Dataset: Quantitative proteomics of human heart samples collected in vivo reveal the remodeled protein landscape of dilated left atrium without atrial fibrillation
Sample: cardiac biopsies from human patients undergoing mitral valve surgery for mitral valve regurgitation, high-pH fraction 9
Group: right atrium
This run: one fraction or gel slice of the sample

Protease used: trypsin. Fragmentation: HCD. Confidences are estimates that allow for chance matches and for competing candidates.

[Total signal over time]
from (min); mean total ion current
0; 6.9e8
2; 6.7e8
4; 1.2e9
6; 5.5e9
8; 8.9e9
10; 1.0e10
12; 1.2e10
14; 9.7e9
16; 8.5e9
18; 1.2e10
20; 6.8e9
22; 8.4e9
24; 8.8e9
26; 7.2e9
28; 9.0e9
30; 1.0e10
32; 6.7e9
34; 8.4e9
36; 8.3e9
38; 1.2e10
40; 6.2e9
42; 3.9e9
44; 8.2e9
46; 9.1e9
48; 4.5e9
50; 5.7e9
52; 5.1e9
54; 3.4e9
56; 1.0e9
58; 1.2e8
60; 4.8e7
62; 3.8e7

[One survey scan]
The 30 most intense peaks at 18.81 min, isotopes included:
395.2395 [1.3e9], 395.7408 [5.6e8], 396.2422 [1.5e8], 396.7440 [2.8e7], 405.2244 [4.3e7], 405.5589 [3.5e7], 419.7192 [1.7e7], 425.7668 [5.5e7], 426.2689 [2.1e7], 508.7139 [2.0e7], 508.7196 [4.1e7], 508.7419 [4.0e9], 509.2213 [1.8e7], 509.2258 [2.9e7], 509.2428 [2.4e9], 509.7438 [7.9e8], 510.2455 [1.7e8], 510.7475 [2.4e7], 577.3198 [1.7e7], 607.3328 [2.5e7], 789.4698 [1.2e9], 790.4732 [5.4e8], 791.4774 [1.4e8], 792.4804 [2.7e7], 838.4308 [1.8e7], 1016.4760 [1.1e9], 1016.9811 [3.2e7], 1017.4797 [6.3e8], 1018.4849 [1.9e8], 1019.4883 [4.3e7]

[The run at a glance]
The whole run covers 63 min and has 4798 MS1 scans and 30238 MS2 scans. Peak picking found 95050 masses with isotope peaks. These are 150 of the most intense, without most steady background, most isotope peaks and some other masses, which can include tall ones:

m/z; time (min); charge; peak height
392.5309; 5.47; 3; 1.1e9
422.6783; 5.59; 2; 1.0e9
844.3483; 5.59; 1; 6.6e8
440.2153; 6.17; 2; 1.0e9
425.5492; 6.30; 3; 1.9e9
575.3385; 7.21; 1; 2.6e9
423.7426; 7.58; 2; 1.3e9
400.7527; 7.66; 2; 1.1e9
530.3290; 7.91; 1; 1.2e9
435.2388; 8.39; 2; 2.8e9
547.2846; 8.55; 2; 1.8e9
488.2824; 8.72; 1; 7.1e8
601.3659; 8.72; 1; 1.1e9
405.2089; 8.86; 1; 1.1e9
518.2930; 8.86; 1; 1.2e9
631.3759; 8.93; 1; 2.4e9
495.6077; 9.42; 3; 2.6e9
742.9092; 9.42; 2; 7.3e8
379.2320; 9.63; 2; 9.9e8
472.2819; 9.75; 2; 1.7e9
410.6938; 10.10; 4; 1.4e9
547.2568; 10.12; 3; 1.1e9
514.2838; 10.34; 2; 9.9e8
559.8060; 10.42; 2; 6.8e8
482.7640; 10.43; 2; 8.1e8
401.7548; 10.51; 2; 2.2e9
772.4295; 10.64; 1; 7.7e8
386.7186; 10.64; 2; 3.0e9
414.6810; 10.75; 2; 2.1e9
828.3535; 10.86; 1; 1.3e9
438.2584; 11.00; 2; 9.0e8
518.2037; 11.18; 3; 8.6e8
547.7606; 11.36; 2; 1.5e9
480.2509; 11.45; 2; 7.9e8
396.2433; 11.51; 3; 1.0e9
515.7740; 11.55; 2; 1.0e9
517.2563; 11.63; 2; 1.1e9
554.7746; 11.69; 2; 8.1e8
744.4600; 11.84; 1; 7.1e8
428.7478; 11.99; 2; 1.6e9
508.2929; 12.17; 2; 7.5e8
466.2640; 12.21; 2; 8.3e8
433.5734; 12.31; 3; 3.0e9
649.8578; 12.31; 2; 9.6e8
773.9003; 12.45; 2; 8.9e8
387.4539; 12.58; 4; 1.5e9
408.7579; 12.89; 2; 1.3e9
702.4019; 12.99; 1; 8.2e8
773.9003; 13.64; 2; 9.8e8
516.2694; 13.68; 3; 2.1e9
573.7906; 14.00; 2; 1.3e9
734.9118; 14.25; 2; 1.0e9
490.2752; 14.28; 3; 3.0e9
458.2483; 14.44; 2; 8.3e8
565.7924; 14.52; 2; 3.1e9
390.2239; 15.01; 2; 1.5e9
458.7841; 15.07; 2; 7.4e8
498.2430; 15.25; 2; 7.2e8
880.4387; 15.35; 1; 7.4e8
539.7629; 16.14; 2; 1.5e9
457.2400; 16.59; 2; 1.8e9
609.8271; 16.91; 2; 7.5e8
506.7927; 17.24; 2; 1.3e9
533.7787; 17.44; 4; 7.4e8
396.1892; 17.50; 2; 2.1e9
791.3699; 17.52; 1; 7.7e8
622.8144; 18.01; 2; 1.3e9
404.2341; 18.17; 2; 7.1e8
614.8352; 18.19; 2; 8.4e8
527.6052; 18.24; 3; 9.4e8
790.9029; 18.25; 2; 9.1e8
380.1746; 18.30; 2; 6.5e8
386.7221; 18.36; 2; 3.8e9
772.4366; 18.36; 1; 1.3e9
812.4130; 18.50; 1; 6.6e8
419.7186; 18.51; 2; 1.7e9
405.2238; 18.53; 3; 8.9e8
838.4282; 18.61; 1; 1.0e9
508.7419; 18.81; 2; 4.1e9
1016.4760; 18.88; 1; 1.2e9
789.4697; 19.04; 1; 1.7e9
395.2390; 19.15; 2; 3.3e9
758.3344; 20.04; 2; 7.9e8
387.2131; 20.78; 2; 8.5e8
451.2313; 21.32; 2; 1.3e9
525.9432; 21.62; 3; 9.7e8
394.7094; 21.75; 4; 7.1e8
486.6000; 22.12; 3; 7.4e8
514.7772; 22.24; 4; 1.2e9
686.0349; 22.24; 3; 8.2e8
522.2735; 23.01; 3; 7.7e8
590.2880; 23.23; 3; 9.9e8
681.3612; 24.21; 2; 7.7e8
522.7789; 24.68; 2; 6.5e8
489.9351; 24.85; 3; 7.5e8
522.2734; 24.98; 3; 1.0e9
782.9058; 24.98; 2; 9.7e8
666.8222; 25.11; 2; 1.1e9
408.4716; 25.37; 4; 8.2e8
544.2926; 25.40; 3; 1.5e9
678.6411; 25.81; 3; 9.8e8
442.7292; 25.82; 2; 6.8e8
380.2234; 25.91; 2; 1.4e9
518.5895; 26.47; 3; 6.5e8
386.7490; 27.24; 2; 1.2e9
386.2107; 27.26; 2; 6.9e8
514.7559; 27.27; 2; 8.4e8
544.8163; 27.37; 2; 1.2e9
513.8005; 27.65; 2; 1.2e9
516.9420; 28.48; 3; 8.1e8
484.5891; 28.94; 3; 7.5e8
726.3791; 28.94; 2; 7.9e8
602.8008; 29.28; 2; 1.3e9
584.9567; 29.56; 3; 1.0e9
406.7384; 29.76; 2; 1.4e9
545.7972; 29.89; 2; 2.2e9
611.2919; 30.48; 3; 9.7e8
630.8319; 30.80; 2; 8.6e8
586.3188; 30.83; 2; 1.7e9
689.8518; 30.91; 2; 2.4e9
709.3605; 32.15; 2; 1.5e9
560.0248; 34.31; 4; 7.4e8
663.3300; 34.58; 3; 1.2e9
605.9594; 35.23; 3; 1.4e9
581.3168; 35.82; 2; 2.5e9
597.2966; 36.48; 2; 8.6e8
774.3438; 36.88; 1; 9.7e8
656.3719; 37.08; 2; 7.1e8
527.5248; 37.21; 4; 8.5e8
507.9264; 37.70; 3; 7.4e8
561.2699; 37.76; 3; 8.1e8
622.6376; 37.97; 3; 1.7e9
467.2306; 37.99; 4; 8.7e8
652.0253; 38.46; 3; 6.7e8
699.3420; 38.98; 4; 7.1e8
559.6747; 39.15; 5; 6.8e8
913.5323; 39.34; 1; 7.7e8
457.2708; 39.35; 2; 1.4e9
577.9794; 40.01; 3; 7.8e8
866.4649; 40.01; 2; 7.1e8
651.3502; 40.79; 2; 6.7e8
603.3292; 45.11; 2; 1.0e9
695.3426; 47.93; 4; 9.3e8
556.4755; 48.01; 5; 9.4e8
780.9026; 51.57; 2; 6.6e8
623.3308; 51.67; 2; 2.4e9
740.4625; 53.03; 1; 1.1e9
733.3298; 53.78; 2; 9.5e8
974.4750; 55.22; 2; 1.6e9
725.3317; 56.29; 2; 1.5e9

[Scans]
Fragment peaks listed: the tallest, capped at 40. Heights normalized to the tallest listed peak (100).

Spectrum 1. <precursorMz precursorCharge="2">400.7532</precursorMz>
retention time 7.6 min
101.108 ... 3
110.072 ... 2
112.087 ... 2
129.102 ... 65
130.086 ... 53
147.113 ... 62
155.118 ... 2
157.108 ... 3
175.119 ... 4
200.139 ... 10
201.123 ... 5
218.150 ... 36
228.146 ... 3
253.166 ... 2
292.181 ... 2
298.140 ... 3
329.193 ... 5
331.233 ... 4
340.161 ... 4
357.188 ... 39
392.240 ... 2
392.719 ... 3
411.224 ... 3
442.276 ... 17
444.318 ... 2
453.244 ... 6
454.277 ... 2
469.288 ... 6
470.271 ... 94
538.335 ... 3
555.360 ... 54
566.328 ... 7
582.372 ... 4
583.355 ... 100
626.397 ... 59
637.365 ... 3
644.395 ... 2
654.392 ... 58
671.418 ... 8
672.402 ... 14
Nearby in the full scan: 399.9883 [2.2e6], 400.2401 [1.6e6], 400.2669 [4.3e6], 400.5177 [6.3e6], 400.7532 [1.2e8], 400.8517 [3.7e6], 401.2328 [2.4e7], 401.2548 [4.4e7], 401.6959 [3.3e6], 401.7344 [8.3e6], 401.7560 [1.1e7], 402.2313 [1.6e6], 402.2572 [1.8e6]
Suggested sequence: RAEILAK
Probability: 98%
Next best: none in contention
Protein: Delta-1-pyrroline-5-carboxylate dehydrogenase, mitochondrial (ALDH4A1, P30038)
Peak annotations:
147.113  y1+
218.150  y2+
331.233  y3+
444.318  y4+
644.395  y6+
228.146  b2+
357.188  b3+
470.271  b4+
583.355  b5+
292.181  b5++
654.392  b6+
129.102  y1-H2O+
130.086  y1-NH3+
200.139  y2-H2O+
201.123  y2-NH3+
340.161  b3-NH3+
453.244  b4-NH3+
566.328  b5-NH3+
637.365  b6-NH3+
329.193  a3+
442.276  a4+
555.360  a5+
626.397  a6+
392.240  parent-NH3++
101.108  K immonium
112.087  R-NH3 immonium

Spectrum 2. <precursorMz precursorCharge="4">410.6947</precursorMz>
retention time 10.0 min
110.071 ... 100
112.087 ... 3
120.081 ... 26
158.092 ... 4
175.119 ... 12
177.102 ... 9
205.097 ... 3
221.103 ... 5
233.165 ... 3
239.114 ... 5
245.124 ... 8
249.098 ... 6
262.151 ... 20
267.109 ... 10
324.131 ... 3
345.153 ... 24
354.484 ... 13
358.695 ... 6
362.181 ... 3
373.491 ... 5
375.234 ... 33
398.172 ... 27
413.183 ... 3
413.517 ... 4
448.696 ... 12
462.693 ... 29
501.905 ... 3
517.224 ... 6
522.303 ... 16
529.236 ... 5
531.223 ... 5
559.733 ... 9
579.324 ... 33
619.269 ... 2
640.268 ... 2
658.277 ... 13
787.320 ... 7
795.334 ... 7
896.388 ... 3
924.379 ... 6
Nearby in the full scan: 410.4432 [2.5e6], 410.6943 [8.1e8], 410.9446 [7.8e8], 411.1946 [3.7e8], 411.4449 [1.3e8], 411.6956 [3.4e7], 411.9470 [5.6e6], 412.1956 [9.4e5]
Suggested sequence: HEERQDEHGFISR
Probability: 99%
Next best: none in contention
Protein: Alpha-crystallin B chain (CRYAB, P02511)
Peak annotations:
175.119  y1+
262.151  y2+
375.234  y3+
522.303  y4+
579.324  y5+
358.695  y6++
267.109  b2+
795.334  b6+
398.172  b6++
924.379  b7+
462.693  b7++
531.223  b8++
354.484  b8+++
559.733  b9++
373.491  b9+++
158.092  y1-NH3+
245.124  y2-NH3+
249.098  b2-H2O+
239.114  a2+
896.388  a7+
177.102  GF-CO internal
205.097  GF internal
324.131  EHG internal
529.236  ERQD internal
110.071  H immonium
112.087  R-NH3 immonium
120.081  F immonium

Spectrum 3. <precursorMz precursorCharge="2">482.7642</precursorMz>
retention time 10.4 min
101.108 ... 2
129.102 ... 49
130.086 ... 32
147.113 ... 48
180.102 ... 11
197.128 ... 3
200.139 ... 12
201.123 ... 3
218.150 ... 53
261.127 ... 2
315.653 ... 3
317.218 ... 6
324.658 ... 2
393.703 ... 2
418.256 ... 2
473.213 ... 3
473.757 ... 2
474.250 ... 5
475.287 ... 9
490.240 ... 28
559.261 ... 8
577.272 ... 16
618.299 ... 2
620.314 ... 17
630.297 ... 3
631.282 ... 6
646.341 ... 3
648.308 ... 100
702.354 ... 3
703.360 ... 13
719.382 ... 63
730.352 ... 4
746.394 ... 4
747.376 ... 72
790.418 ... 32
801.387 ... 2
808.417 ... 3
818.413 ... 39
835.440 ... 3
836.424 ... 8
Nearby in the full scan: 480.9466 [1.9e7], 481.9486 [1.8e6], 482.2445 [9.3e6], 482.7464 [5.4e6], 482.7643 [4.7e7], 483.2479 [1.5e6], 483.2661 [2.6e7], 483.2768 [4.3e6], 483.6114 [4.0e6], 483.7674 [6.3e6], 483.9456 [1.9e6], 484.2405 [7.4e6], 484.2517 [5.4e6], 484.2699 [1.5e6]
Suggested sequence: RAFDSAVAK
Probability: 99%
Next best: none in contention
Protein: MICOS complex subunit MIC60 (IMMT, Q16891)
Peak annotations:
147.113  y1+
218.150  y2+
317.218  y3+
475.287  y5+
808.417  y8+
490.240  b4+
577.272  b5+
648.308  b6+
324.658  b6++
747.376  b7+
818.413  b8+
129.102  y1-H2O+
130.086  y1-NH3+
200.139  y2-H2O+
201.123  y2-NH3+
473.213  b4-NH3+
559.261  b5-H2O+
630.297  b6-H2O+
631.282  b6-NH3+
315.653  b6-H2O++
730.352  b7-NH3+
801.387  b8-NH3+
620.314  a6+
719.382  a7+
790.418  a8+
473.757  parent-H2O++
474.250  parent-NH3++
101.108  K immonium

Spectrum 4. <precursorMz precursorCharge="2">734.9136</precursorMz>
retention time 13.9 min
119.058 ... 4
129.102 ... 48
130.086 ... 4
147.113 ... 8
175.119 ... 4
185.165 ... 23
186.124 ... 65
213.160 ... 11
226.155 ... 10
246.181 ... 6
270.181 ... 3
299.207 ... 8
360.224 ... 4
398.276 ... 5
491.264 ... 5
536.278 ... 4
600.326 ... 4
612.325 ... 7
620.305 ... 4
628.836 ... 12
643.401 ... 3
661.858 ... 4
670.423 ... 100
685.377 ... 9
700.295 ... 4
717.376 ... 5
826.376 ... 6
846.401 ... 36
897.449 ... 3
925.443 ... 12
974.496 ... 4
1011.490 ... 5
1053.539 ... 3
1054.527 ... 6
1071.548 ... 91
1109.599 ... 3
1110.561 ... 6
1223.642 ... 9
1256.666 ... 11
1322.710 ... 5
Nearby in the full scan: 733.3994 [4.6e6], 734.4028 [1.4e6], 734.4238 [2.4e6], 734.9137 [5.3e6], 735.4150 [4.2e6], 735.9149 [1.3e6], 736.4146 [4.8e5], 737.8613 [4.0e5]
Suggested sequence: VLGKPKPEEMNVK
Probability: 99%
Next best: none in contention
Protein: Myosin light chain 4 (MYL4, P12829)
Peak annotations:
147.113  y1+
246.181  y2+
360.224  y3+
491.264  y4+
620.305  y5+
846.401  y7+
974.496  y8+
1071.548  y9+
536.278  y9++
600.326  y10++
1256.666  y11+
628.836  y11++
685.377  y12++
213.160  b2+
270.181  b3+
398.276  b4+
1109.599  b10+
1223.642  b11+
612.325  b11++
1322.710  b12+
661.858  b12++
129.102  y1-H2O+
130.086  y1-NH3+
1053.539  y9-H2O+
1054.527  y9-NH3+
185.165  a2+
186.124  GK internal
226.155  KP internal
299.207  LGK internal
700.295  PEEMNV internal

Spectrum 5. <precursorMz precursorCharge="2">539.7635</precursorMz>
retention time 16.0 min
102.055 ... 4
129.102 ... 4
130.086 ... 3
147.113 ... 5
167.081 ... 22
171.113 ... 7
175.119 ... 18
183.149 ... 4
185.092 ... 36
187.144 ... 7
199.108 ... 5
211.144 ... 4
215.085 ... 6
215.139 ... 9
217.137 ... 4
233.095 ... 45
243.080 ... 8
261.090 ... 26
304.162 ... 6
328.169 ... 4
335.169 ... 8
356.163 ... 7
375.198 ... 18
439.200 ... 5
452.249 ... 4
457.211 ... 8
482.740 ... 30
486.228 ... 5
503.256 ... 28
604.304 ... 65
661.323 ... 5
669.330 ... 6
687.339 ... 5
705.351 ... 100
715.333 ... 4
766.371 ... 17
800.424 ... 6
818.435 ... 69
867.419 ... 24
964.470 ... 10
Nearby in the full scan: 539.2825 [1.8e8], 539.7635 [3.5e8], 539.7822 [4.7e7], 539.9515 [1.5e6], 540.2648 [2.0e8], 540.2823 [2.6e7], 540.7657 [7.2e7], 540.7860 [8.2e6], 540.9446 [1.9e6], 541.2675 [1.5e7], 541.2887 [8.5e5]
Suggested sequence: EMLTTQAER
Probability: 99%
Next best: none in contention
Protein: Myosin regulatory light chain 2, ventricular/cardiac muscle isoform (MYL2, P10916)
Peak annotations:
175.119  y1+
304.162  y2+
375.198  y3+
503.256  y4+
604.304  y5+
705.351  y6+
818.435  y7+
261.090  b2+
486.228  y4-NH3+
687.339  y6-H2O+
800.424  y7-H2O+
243.080  b2-H2O+
356.163  b3-H2O+
457.211  b4-H2O+
102.055  a1+
233.095  a2+
187.144  LT-CO internal
215.139  LT internal
Another precursor seems to contribute: IPTGQEYAAK, charge 2, m/z 539.28; its peaks: y1+ 147.113, b2+ 211.144, y4+ 452.249, y7+ 766.371, y8+ 867.419, y9+ 964.470

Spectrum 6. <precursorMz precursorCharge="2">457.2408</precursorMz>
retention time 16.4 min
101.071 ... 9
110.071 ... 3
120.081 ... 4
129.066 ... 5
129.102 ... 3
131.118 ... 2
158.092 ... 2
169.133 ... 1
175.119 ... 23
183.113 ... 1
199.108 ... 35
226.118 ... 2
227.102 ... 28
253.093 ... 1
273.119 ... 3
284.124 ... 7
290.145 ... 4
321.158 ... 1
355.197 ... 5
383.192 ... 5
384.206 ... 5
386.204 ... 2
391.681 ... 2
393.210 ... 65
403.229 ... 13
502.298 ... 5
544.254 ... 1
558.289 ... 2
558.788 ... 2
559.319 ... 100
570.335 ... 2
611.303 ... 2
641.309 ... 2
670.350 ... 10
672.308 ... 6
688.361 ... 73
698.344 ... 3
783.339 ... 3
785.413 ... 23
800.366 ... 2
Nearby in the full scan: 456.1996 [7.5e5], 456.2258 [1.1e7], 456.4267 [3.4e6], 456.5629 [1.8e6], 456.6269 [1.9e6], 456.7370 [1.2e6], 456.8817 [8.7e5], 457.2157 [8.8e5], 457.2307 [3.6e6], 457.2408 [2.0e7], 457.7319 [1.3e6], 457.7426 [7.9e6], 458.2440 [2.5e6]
Suggested sequence: GAPEGVIDR
Probability: 99%
Next best: none in contention
Protein: Sarcoplasmic/endoplasmic reticulum calcium ATPase 2 (ATP2A2, P16615) (or a close relative)
Peak annotations:
175.119  y1+
290.145  y2+
403.229  y3+
502.298  y4+
559.319  y5+
688.361  y6+
785.413  y7+
393.210  y7++
129.066  b2+
226.118  b3+
158.092  y1-NH3+
273.119  y2-NH3+
386.204  y3-NH3+
670.350  y6-H2O+
384.206  y7-H2O++
101.071  a2+
199.108  PE-CO internal
227.102  PE internal
284.124  PEG internal
383.192  PEGV internal
611.303  PEGVID internal

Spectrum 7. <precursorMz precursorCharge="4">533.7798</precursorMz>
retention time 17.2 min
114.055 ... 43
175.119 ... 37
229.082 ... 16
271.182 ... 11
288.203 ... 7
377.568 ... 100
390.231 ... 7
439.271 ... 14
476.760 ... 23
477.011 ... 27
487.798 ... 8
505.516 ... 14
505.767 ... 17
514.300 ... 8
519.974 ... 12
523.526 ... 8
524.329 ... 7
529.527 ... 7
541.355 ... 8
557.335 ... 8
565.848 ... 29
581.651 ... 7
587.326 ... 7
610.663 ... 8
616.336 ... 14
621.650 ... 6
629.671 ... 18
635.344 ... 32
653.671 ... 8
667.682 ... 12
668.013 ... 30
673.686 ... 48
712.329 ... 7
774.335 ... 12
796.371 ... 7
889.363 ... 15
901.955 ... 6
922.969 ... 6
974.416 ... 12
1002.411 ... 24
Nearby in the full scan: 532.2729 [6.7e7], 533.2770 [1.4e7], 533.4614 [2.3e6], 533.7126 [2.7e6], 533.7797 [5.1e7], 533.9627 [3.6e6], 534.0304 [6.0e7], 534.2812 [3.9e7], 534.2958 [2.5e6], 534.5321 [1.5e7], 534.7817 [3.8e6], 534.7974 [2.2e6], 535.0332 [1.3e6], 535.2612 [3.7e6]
Suggested sequence: [Acetyl]-ADGSSDAAREPRPAPAPIRR
Probability: 99%
Next best: none in contention
Protein: Troponin I, cardiac muscle (TNNI3, P19429)
Peak annotations:
175.119  y1+
541.355  y4+
271.182  y4++
439.271  y8++
565.848  y10++
377.568  y10+++
519.974  y14+++
587.326  y16+++
616.336  y17+++
635.344  y18+++
476.760  y18++++
673.686  y19+++
505.516  y19++++
114.055  b1+
229.082  b2+
1002.411  b10+
712.329  b14++
796.371  b16++
524.329  y4-NH3+
557.335  y10-NH3++
974.416  a10+
529.527  parent-NH3++++
477.011  y18++++ iso1
505.767  y19++++ iso1

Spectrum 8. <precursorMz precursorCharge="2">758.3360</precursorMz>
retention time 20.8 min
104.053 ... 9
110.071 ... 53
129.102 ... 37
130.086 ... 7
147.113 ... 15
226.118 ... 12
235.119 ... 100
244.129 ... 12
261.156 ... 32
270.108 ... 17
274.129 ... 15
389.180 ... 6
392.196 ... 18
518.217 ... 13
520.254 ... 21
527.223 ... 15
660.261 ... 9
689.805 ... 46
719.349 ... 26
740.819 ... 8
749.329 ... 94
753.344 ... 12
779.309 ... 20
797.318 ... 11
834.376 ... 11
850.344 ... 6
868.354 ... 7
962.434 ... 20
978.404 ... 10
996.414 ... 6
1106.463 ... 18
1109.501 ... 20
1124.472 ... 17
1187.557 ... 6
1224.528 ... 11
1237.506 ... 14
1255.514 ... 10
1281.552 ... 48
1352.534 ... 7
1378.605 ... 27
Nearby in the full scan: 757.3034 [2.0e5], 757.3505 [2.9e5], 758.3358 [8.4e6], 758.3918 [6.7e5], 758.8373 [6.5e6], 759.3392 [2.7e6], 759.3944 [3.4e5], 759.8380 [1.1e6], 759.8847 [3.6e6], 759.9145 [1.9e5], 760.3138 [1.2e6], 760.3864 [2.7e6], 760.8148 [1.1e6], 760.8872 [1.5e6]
Suggested sequence: HPGDFGADAQGAMNK
Probability: 99%
Next best: none in contention
Protein: Myoglobin (MB, P02144)
Peak annotations:
147.113  y1+
261.156  y2+
392.196  y3+
520.254  y5+
719.349  y7+
834.376  y8+
962.434  y10+
1109.501  y11+
1224.528  y12+
1281.552  y13+
1378.605  y14+
689.805  y14++
235.119  b2+
797.318  b8+
868.354  b9+
996.414  b10+
527.223  b11++
1124.472  b12+
1255.514  b13+
129.102  y1-H2O+
130.086  y1-NH3+
244.129  y2-NH3+
274.129  b3-H2O+
779.309  b8-H2O+
850.344  b9-H2O+
978.404  b10-H2O+
518.217  b11-H2O++
1106.463  b12-H2O+
1237.506  b13-H2O+
1352.534  b14-NH3+
749.329  parent-H2O++
270.108  PGD internal
104.053  M immonium
110.071  H immonium

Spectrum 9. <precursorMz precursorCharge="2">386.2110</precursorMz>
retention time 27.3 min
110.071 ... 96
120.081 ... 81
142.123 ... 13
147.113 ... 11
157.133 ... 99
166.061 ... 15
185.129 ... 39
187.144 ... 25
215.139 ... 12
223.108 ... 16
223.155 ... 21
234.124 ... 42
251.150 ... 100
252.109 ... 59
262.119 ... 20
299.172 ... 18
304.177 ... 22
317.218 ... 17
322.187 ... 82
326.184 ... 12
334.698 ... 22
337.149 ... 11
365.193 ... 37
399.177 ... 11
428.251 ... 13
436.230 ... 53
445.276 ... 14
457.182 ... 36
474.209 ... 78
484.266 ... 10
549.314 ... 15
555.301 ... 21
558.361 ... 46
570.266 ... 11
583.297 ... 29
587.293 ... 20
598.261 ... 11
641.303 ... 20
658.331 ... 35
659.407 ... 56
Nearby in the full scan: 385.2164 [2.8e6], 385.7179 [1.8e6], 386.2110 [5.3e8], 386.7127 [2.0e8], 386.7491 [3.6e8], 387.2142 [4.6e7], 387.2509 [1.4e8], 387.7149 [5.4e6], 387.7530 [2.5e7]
Suggested sequence: LALHNFG
Probability: 99%
Next best: none in contention
Protein: Nuclear transport factor 2 (NUTF2, P61970)
Peak annotations:
223.108  y2+
337.149  y3+
474.209  y4+
587.293  y5+
658.331  y6+
185.129  b2+
549.314  b5+
457.182  y4-NH3+
570.266  y5-NH3+
641.303  y6-NH3+
157.133  a2+
223.155  LH-CO internal
234.124  NF-CO internal
251.150  LH internal
252.109  HN internal
262.119  NF internal
322.187  ALH internal
365.193  LHN internal
399.177  HNF internal
436.230  ALHN internal
110.071  H immonium
120.081  F immonium

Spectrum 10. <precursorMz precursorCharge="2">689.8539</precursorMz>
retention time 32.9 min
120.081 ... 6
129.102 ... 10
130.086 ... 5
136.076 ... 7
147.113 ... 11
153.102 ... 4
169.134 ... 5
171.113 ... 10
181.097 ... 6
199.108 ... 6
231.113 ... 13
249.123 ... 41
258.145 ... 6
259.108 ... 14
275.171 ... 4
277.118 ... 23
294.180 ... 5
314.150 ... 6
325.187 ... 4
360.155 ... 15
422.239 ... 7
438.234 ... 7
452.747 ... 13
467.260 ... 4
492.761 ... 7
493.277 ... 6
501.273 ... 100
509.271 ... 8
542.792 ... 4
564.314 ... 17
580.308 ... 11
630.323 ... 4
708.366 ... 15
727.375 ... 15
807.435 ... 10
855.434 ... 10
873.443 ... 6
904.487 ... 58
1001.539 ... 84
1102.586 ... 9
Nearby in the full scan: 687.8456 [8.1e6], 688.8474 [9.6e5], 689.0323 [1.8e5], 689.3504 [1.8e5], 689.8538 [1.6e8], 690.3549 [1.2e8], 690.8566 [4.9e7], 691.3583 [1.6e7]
Suggested sequence: EFTPPVQAAYQK
Probability: 99%
Next best: none in contention
Protein: Hemoglobin subunit beta (HBB, P68871) (or a close relative)
Peak annotations:
147.113  y1+
275.171  y2+
438.234  y3+
509.271  y4+
580.308  y5+
708.366  y6+
807.435  y7+
904.487  y8+
452.747  y8++
1001.539  y9+
501.273  y9++
1102.586  y10+
277.118  b2+
129.102  y1-H2O+
130.086  y1-NH3+
258.145  y2-NH3+
492.761  y9-NH3++
542.792  y10-H2O++
259.108  b2-H2O+
360.155  b3-H2O+
249.123  a2+
171.113  TP-CO internal
181.097  TP-H2O internal
199.108  TP internal
294.180  PPV internal
325.187  PVQ internal
422.239  PPVQ internal
467.260  PVQAA internal
493.277  PPVQA internal
564.314  PPVQAA internal
630.323  PVQAAY internal
120.081  F immonium
136.076  Y immonium

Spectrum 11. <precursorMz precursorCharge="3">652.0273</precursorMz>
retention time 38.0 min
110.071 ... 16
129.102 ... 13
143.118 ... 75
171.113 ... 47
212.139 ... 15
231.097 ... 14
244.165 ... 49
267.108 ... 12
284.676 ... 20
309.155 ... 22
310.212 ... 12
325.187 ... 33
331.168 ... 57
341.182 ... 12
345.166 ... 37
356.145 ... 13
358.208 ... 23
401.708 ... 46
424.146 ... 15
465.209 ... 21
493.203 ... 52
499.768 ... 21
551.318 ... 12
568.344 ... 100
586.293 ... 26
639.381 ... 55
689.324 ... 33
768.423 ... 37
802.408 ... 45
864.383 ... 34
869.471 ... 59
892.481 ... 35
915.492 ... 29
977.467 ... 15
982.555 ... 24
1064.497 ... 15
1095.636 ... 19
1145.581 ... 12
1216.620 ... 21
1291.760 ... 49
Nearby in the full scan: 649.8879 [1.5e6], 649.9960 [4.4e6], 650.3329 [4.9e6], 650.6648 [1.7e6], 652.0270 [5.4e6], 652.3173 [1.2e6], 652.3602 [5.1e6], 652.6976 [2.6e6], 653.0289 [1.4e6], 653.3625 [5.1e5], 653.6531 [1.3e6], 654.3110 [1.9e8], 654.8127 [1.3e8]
Suggested sequence: VAPEEHPVLLTEAPLNPK
Probability: 95%
Next best: none in contention
Protein: Actin, cytoplasmic 2 (ACTG1, P63261) (or a close relative)
Peak annotations:
244.165  y2+
358.208  y3+
568.344  y5+
284.676  y5++
639.381  y6+
768.423  y7+
869.471  y8+
982.555  y9+
1095.636  y10+
1291.760  y12+
892.481  y16++
171.113  b2+
129.102  y1-H2O+
341.182  y3-NH3+
551.318  y5-NH3+
143.118  a2+
231.097  TE internal
267.108  EH internal
310.212  PVL internal
325.187  PLN internal
356.145  PEE internal
493.203  PEEH internal
689.324  PEEHPV internal
110.071  H immonium

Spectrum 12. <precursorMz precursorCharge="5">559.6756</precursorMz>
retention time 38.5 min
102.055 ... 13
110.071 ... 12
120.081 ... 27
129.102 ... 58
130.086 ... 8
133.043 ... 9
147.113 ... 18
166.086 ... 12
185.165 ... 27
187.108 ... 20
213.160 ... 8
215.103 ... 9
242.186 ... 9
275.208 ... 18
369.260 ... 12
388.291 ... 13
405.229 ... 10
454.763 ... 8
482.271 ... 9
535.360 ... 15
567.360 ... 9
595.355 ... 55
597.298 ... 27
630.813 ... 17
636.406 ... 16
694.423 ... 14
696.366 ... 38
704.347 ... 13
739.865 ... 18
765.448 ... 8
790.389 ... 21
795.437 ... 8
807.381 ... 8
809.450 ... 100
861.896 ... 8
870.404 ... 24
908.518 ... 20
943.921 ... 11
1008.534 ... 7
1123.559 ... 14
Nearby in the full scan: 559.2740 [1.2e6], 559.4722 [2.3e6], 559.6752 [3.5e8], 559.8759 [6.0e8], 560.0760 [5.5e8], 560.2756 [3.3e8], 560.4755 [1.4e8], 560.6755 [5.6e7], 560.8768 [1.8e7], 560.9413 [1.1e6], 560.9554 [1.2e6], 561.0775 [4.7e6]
Suggested sequence: LVRPEVDVM[Oxidation]C[Carbamidomethyl]TAFHDNEETFLKK
Probability: 99%
Next best: none in contention
Protein: Albumin (ALB, P02768)
Peak annotations:
147.113  y1+
275.208  y2+
388.291  y3+
535.360  y4+
636.406  y5+
765.448  y6+
1008.534  y8+
1123.559  y9+
630.813  y10++
704.347  y11++
739.865  y12++
790.389  y13++
870.404  y14++
943.921  y15++
213.160  b2+
369.260  b3+
595.355  b5+
694.423  b6+
809.450  b7+
405.229  b7++
908.518  b8+
454.763  b8++
129.102  y1-H2O+
130.086  y1-NH3+
861.896  y14-NH3++
185.165  a2+
567.360  a5+
187.108  VD-CO internal
215.103  VD internal
242.186  LK internal
482.271  VRPE internal
102.055  E immonium
110.071  H immonium
120.081  F immonium
133.043  C(cam) immonium

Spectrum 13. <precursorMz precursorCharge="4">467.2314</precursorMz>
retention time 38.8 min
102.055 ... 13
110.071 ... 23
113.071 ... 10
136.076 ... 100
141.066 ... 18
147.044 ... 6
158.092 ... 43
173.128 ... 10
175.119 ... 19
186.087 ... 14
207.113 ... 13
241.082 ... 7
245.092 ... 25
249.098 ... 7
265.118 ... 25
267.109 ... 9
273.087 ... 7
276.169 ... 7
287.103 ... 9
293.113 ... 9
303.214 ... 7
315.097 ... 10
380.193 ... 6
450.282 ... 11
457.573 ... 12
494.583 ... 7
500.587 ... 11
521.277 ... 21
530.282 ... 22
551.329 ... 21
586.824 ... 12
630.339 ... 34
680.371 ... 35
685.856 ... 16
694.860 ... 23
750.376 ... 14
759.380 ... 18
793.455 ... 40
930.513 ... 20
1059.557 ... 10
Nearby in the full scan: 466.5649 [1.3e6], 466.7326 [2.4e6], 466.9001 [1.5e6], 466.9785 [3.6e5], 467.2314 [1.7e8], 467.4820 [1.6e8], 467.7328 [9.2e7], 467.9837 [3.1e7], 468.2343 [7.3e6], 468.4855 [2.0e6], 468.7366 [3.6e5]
Suggested sequence: NAYEESLEHLETFKR
Probability: 99%
Next best: none in contention
Protein: Myosin-6 (MYH6, P13533) (or a close relative)
Peak annotations:
175.119  y1+
303.214  y2+
450.282  y3+
551.329  y4+
276.169  y4++
680.371  y5+
793.455  y6+
930.513  y7+
1059.557  y8+
530.282  y8++
586.824  y9++
630.339  y10++
694.860  y11++
759.380  y12++
380.193  y12++++
186.087  b2+
521.277  y8-H2O++
685.856  y11-H2O++
750.376  y12-H2O++
158.092  a2+
249.098  EH-H2O internal
265.118  YE-CO internal
267.109  EH internal
293.113  YE internal
102.055  E immonium
110.071  H immonium
136.076  Y immonium

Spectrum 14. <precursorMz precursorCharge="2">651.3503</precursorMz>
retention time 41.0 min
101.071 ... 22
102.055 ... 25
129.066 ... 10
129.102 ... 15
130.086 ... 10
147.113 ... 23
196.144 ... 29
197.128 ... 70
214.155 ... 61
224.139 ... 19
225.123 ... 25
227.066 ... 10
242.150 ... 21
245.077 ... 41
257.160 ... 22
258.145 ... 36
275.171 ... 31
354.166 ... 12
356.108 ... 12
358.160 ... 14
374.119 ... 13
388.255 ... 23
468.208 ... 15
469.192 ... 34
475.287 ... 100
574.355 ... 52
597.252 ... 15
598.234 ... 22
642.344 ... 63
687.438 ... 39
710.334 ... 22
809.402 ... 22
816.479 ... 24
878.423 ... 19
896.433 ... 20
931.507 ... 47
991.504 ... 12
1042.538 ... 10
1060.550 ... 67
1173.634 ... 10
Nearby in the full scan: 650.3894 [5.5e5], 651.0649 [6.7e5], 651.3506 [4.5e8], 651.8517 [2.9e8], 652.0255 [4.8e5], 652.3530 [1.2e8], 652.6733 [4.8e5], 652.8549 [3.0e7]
Suggested sequence: QLEDELVSLQK
Probability: 99%
Next best: none in contention
Protein: Tropomyosin alpha-1 chain (TPM1, P09493)
Peak annotations:
147.113  y1+
275.171  y2+
388.255  y3+
475.287  y4+
574.355  y5+
687.438  y6+
816.479  y7+
931.507  y8+
1060.550  y9+
1173.634  y10+
242.150  b2+
129.102  y1-H2O+
130.086  y1-NH3+
257.160  y2-H2O+
258.145  y2-NH3+
1042.538  y9-H2O+
224.139  b2-H2O+
225.123  b2-NH3+
354.166  b3-NH3+
468.208  b4-H2O+
469.192  b4-NH3+
597.252  b5-H2O+
598.234  b5-NH3+
710.334  b6-H2O+
809.402  b7-H2O+
896.433  b8-H2O+
101.071  a1+
214.155  a2+
642.344  parent-H2O++
227.066  ED-H2O internal
245.077  ED internal
356.108  EDE-H2O internal
358.160  LED internal
374.119  EDE internal
102.055  E immonium

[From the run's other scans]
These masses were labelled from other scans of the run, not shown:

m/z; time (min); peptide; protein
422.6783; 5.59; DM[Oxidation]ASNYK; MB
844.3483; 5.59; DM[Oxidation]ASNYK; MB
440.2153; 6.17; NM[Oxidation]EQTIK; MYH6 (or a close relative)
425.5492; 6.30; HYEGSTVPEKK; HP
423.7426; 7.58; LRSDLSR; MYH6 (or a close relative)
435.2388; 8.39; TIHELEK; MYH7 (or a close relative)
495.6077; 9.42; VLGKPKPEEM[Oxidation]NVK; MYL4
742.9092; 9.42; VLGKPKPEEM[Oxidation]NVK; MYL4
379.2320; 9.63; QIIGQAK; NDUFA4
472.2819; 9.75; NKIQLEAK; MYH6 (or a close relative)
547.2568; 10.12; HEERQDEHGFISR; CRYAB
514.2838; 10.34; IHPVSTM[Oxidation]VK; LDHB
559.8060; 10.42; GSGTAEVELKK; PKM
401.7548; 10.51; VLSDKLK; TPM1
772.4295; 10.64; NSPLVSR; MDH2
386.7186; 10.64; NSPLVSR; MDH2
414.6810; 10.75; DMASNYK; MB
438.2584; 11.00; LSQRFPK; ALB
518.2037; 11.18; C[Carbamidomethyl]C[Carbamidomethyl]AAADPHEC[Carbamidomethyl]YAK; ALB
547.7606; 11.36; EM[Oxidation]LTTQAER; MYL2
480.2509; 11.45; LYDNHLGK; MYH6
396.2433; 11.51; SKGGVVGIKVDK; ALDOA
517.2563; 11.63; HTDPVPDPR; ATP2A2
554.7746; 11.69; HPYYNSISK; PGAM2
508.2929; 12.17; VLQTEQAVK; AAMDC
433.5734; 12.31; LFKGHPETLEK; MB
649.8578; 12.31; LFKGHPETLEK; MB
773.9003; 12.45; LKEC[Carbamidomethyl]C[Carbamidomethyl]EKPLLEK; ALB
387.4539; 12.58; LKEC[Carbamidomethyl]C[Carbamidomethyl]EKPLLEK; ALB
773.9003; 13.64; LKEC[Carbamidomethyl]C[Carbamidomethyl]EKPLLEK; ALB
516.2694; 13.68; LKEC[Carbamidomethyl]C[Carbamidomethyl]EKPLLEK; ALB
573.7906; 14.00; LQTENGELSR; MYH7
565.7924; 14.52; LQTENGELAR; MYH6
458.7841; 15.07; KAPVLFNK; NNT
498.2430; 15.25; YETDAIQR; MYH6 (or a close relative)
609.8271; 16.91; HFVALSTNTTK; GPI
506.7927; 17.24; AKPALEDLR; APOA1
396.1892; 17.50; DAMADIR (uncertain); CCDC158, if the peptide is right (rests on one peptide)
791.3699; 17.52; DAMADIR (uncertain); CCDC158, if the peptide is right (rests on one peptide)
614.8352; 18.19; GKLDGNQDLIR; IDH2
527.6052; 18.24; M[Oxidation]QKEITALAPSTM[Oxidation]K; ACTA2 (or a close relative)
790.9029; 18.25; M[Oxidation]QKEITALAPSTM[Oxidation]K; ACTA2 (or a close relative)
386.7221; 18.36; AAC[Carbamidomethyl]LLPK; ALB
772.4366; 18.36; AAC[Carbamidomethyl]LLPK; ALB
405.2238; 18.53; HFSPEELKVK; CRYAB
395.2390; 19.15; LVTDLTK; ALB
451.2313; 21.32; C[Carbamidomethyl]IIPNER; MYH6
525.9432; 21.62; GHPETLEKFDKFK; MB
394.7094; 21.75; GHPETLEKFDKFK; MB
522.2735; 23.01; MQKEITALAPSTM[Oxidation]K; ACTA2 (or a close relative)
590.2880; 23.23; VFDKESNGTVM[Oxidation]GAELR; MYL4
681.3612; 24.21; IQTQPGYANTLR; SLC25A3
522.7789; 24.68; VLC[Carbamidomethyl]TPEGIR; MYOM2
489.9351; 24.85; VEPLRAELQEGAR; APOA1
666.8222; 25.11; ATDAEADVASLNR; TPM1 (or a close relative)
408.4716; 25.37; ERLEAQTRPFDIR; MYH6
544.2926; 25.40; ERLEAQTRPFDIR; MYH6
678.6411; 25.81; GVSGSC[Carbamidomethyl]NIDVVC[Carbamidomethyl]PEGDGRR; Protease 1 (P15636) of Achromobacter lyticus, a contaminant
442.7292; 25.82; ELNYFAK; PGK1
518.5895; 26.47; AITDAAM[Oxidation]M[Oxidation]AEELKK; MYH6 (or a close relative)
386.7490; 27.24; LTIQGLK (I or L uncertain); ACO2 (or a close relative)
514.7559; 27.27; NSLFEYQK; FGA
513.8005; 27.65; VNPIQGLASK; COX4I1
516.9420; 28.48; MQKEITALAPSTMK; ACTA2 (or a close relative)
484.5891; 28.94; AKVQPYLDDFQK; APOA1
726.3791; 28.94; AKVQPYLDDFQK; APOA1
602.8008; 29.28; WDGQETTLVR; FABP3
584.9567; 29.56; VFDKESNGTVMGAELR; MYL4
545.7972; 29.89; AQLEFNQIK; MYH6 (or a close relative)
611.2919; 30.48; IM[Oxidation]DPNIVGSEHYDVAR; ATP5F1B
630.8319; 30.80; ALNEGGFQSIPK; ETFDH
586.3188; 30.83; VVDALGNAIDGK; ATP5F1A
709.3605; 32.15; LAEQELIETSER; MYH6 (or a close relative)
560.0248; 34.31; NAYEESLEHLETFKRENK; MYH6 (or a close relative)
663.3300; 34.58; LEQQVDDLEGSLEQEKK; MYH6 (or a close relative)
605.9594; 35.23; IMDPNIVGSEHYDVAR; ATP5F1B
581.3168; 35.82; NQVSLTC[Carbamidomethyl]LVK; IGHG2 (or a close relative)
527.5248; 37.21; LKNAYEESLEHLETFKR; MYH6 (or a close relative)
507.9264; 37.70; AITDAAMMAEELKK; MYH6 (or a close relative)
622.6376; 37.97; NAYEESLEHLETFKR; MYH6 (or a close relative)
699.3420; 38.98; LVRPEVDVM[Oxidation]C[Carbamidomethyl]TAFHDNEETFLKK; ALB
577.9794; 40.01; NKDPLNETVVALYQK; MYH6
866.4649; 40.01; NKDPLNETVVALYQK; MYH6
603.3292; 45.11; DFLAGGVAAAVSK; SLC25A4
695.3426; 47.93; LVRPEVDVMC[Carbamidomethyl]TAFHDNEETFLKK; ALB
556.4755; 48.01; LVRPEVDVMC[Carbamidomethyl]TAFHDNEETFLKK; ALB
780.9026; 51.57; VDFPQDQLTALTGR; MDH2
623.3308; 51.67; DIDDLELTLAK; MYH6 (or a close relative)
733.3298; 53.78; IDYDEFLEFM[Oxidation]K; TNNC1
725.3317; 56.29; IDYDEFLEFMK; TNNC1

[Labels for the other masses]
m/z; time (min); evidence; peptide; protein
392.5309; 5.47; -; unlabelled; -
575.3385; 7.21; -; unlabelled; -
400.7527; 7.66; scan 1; RAEILAK; ALDH4A1
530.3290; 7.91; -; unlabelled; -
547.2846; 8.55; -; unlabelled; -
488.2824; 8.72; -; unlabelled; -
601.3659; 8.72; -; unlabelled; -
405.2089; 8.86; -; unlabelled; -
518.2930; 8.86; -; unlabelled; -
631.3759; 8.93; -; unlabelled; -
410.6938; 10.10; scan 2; HEERQDEHGFISR; CRYAB
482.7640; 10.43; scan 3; RAFDSAVAK; IMMT
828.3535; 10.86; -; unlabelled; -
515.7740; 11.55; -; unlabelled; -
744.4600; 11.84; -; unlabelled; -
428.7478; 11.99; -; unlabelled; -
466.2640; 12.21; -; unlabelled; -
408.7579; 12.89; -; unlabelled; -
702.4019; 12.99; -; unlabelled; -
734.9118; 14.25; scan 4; VLGKPKPEEMNVK; MYL4
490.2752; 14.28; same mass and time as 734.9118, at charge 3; VLGKPKPEEMNVK; MYL4
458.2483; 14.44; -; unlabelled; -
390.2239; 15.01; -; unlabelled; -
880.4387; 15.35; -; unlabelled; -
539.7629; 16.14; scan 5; EMLTTQAER; MYL2
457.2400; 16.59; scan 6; GAPEGVIDR; ATP2A2 (or a close relative)
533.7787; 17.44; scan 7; [Acetyl]-ADGSSDAAREPRPAPAPIRR; TNNI3
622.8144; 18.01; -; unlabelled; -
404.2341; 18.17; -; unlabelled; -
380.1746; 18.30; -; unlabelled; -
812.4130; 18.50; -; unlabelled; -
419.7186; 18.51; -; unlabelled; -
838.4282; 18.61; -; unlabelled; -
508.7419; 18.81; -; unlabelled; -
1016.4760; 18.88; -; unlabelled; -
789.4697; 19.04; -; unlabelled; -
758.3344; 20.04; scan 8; HPGDFGADAQGAMNK; MB
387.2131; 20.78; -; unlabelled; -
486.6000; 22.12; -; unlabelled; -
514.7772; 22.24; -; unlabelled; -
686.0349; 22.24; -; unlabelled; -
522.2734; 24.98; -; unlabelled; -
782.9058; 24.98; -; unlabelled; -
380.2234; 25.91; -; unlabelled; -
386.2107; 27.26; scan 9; LALHNFG; NUTF2
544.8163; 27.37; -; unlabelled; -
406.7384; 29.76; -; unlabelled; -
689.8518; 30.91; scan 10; EFTPPVQAAYQK; HBB (or a close relative)
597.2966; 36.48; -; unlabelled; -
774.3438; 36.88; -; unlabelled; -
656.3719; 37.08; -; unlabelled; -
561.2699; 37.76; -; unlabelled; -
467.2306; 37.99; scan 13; NAYEESLEHLETFKR; MYH6 (or a close relative)
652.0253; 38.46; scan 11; VAPEEHPVLLTEAPLNPK; ACTG1 (or a close relative)
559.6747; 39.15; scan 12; LVRPEVDVM[Oxidation]C[Carbamidomethyl]TAFHDNEETFLKK; ALB
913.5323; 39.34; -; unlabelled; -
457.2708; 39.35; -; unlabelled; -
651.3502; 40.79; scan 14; QLEDELVSLQK; TPM1
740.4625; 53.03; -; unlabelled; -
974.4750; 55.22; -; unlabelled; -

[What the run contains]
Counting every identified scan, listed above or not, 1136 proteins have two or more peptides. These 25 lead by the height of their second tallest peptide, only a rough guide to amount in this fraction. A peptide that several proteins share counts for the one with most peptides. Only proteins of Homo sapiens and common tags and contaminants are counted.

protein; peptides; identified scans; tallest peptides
Albumin (ALB, P02768); 65; 279; 3.8e9 3.3e9 2.5e9
Myosin-6 (MYH6, P13533); 136; 592; 3.1e9 2.4e9 2.2e9
Myoglobin (MB, P02144); 17; 62; 3.0e9 2.1e9 9.7e8
Myosin-7 (MYH7, P12883); 43; 138; 2.8e9 1.3e9 4.8e8
Apolipoprotein A-I (APOA1, P02647); 16; 39; 1.6e9 1.3e9 7.9e8
Sarcoplasmic/endoplasmic reticulum calcium ATPase 2 (ATP2A2, P16615); 16; 43; 1.8e9 1.1e9 3.4e8
Tropomyosin alpha-1 chain (TPM1, P09493); 23; 41; 2.2e9 1.1e9 6.7e8
Myosin light chain 4 (MYL4, P12829); 17; 136; 2.6e9 1.0e9 3.2e8
Hemoglobin subunit beta (HBB, P68871); 16; 112; 2.4e9 1.0e9 3.6e8
Fructose-bisphosphate aldolase A (ALDOA, P04075); 10; 16; 1.3e9 1.0e9 1.3e8
Actin, aortic smooth muscle (ACTA2, P62736) (or a close relative); 23; 65; 1.5e9 9.4e8 5.4e8
Alpha-crystallin B chain (CRYAB, P02511); 11; 49; 1.4e9 8.9e8 3.3e8
Pyruvate kinase PKM (PKM, P14618); 19; 40; 9.8e8 6.8e8 4.5e8
Malate dehydrogenase, mitochondrial (MDH2, P40926); 9; 22; 3.0e9 6.6e8 4.7e8
Isocitrate dehydrogenase [NADP], mitochondrial (IDH2, P48735); 9; 15; 8.4e8 6.3e8 1.5e7
Protease 1 (P15636, Achromobacter lyticus), a common contaminant; 12; 47; 9.8e8 6.0e8 4.1e8
Myomesin-2 (MYOM2, P54296); 21; 48; 6.5e8 5.8e8 3.6e8
Myosin regulatory light chain 2, ventricular/cardiac muscle isoform (MYL2, P10916); 9; 18; 1.5e9 5.7e8 1.9e8
Immunoglobulin heavy constant gamma 2 (IGHG2, P01859); 11; 65; 2.5e9 5.6e8 4.4e8
ATP synthase F(1) complex subunit alpha, mitochondrial (ATP5F1A, P25705); 18; 54; 1.7e9 5.6e8 2.7e8
Serotransferrin (TF, P02787); 27; 67; 6.3e8 5.5e8 4.5e8
Vimentin (VIM, P08670); 15; 31; 6.5e8 5.5e8 4.5e8
NAD(P) transhydrogenase, mitochondrial (NNT, Q13423); 12; 24; 7.4e8 5.2e8 5.1e8
Heat shock protein beta-6 (HSPB6, O14558); 5; 11; 8.1e8 5.1e8 1.5e8
Alpha-1-antitrypsin (SERPINA1, P01009); 16; 32; 5.6e8 4.2e8 6.8e7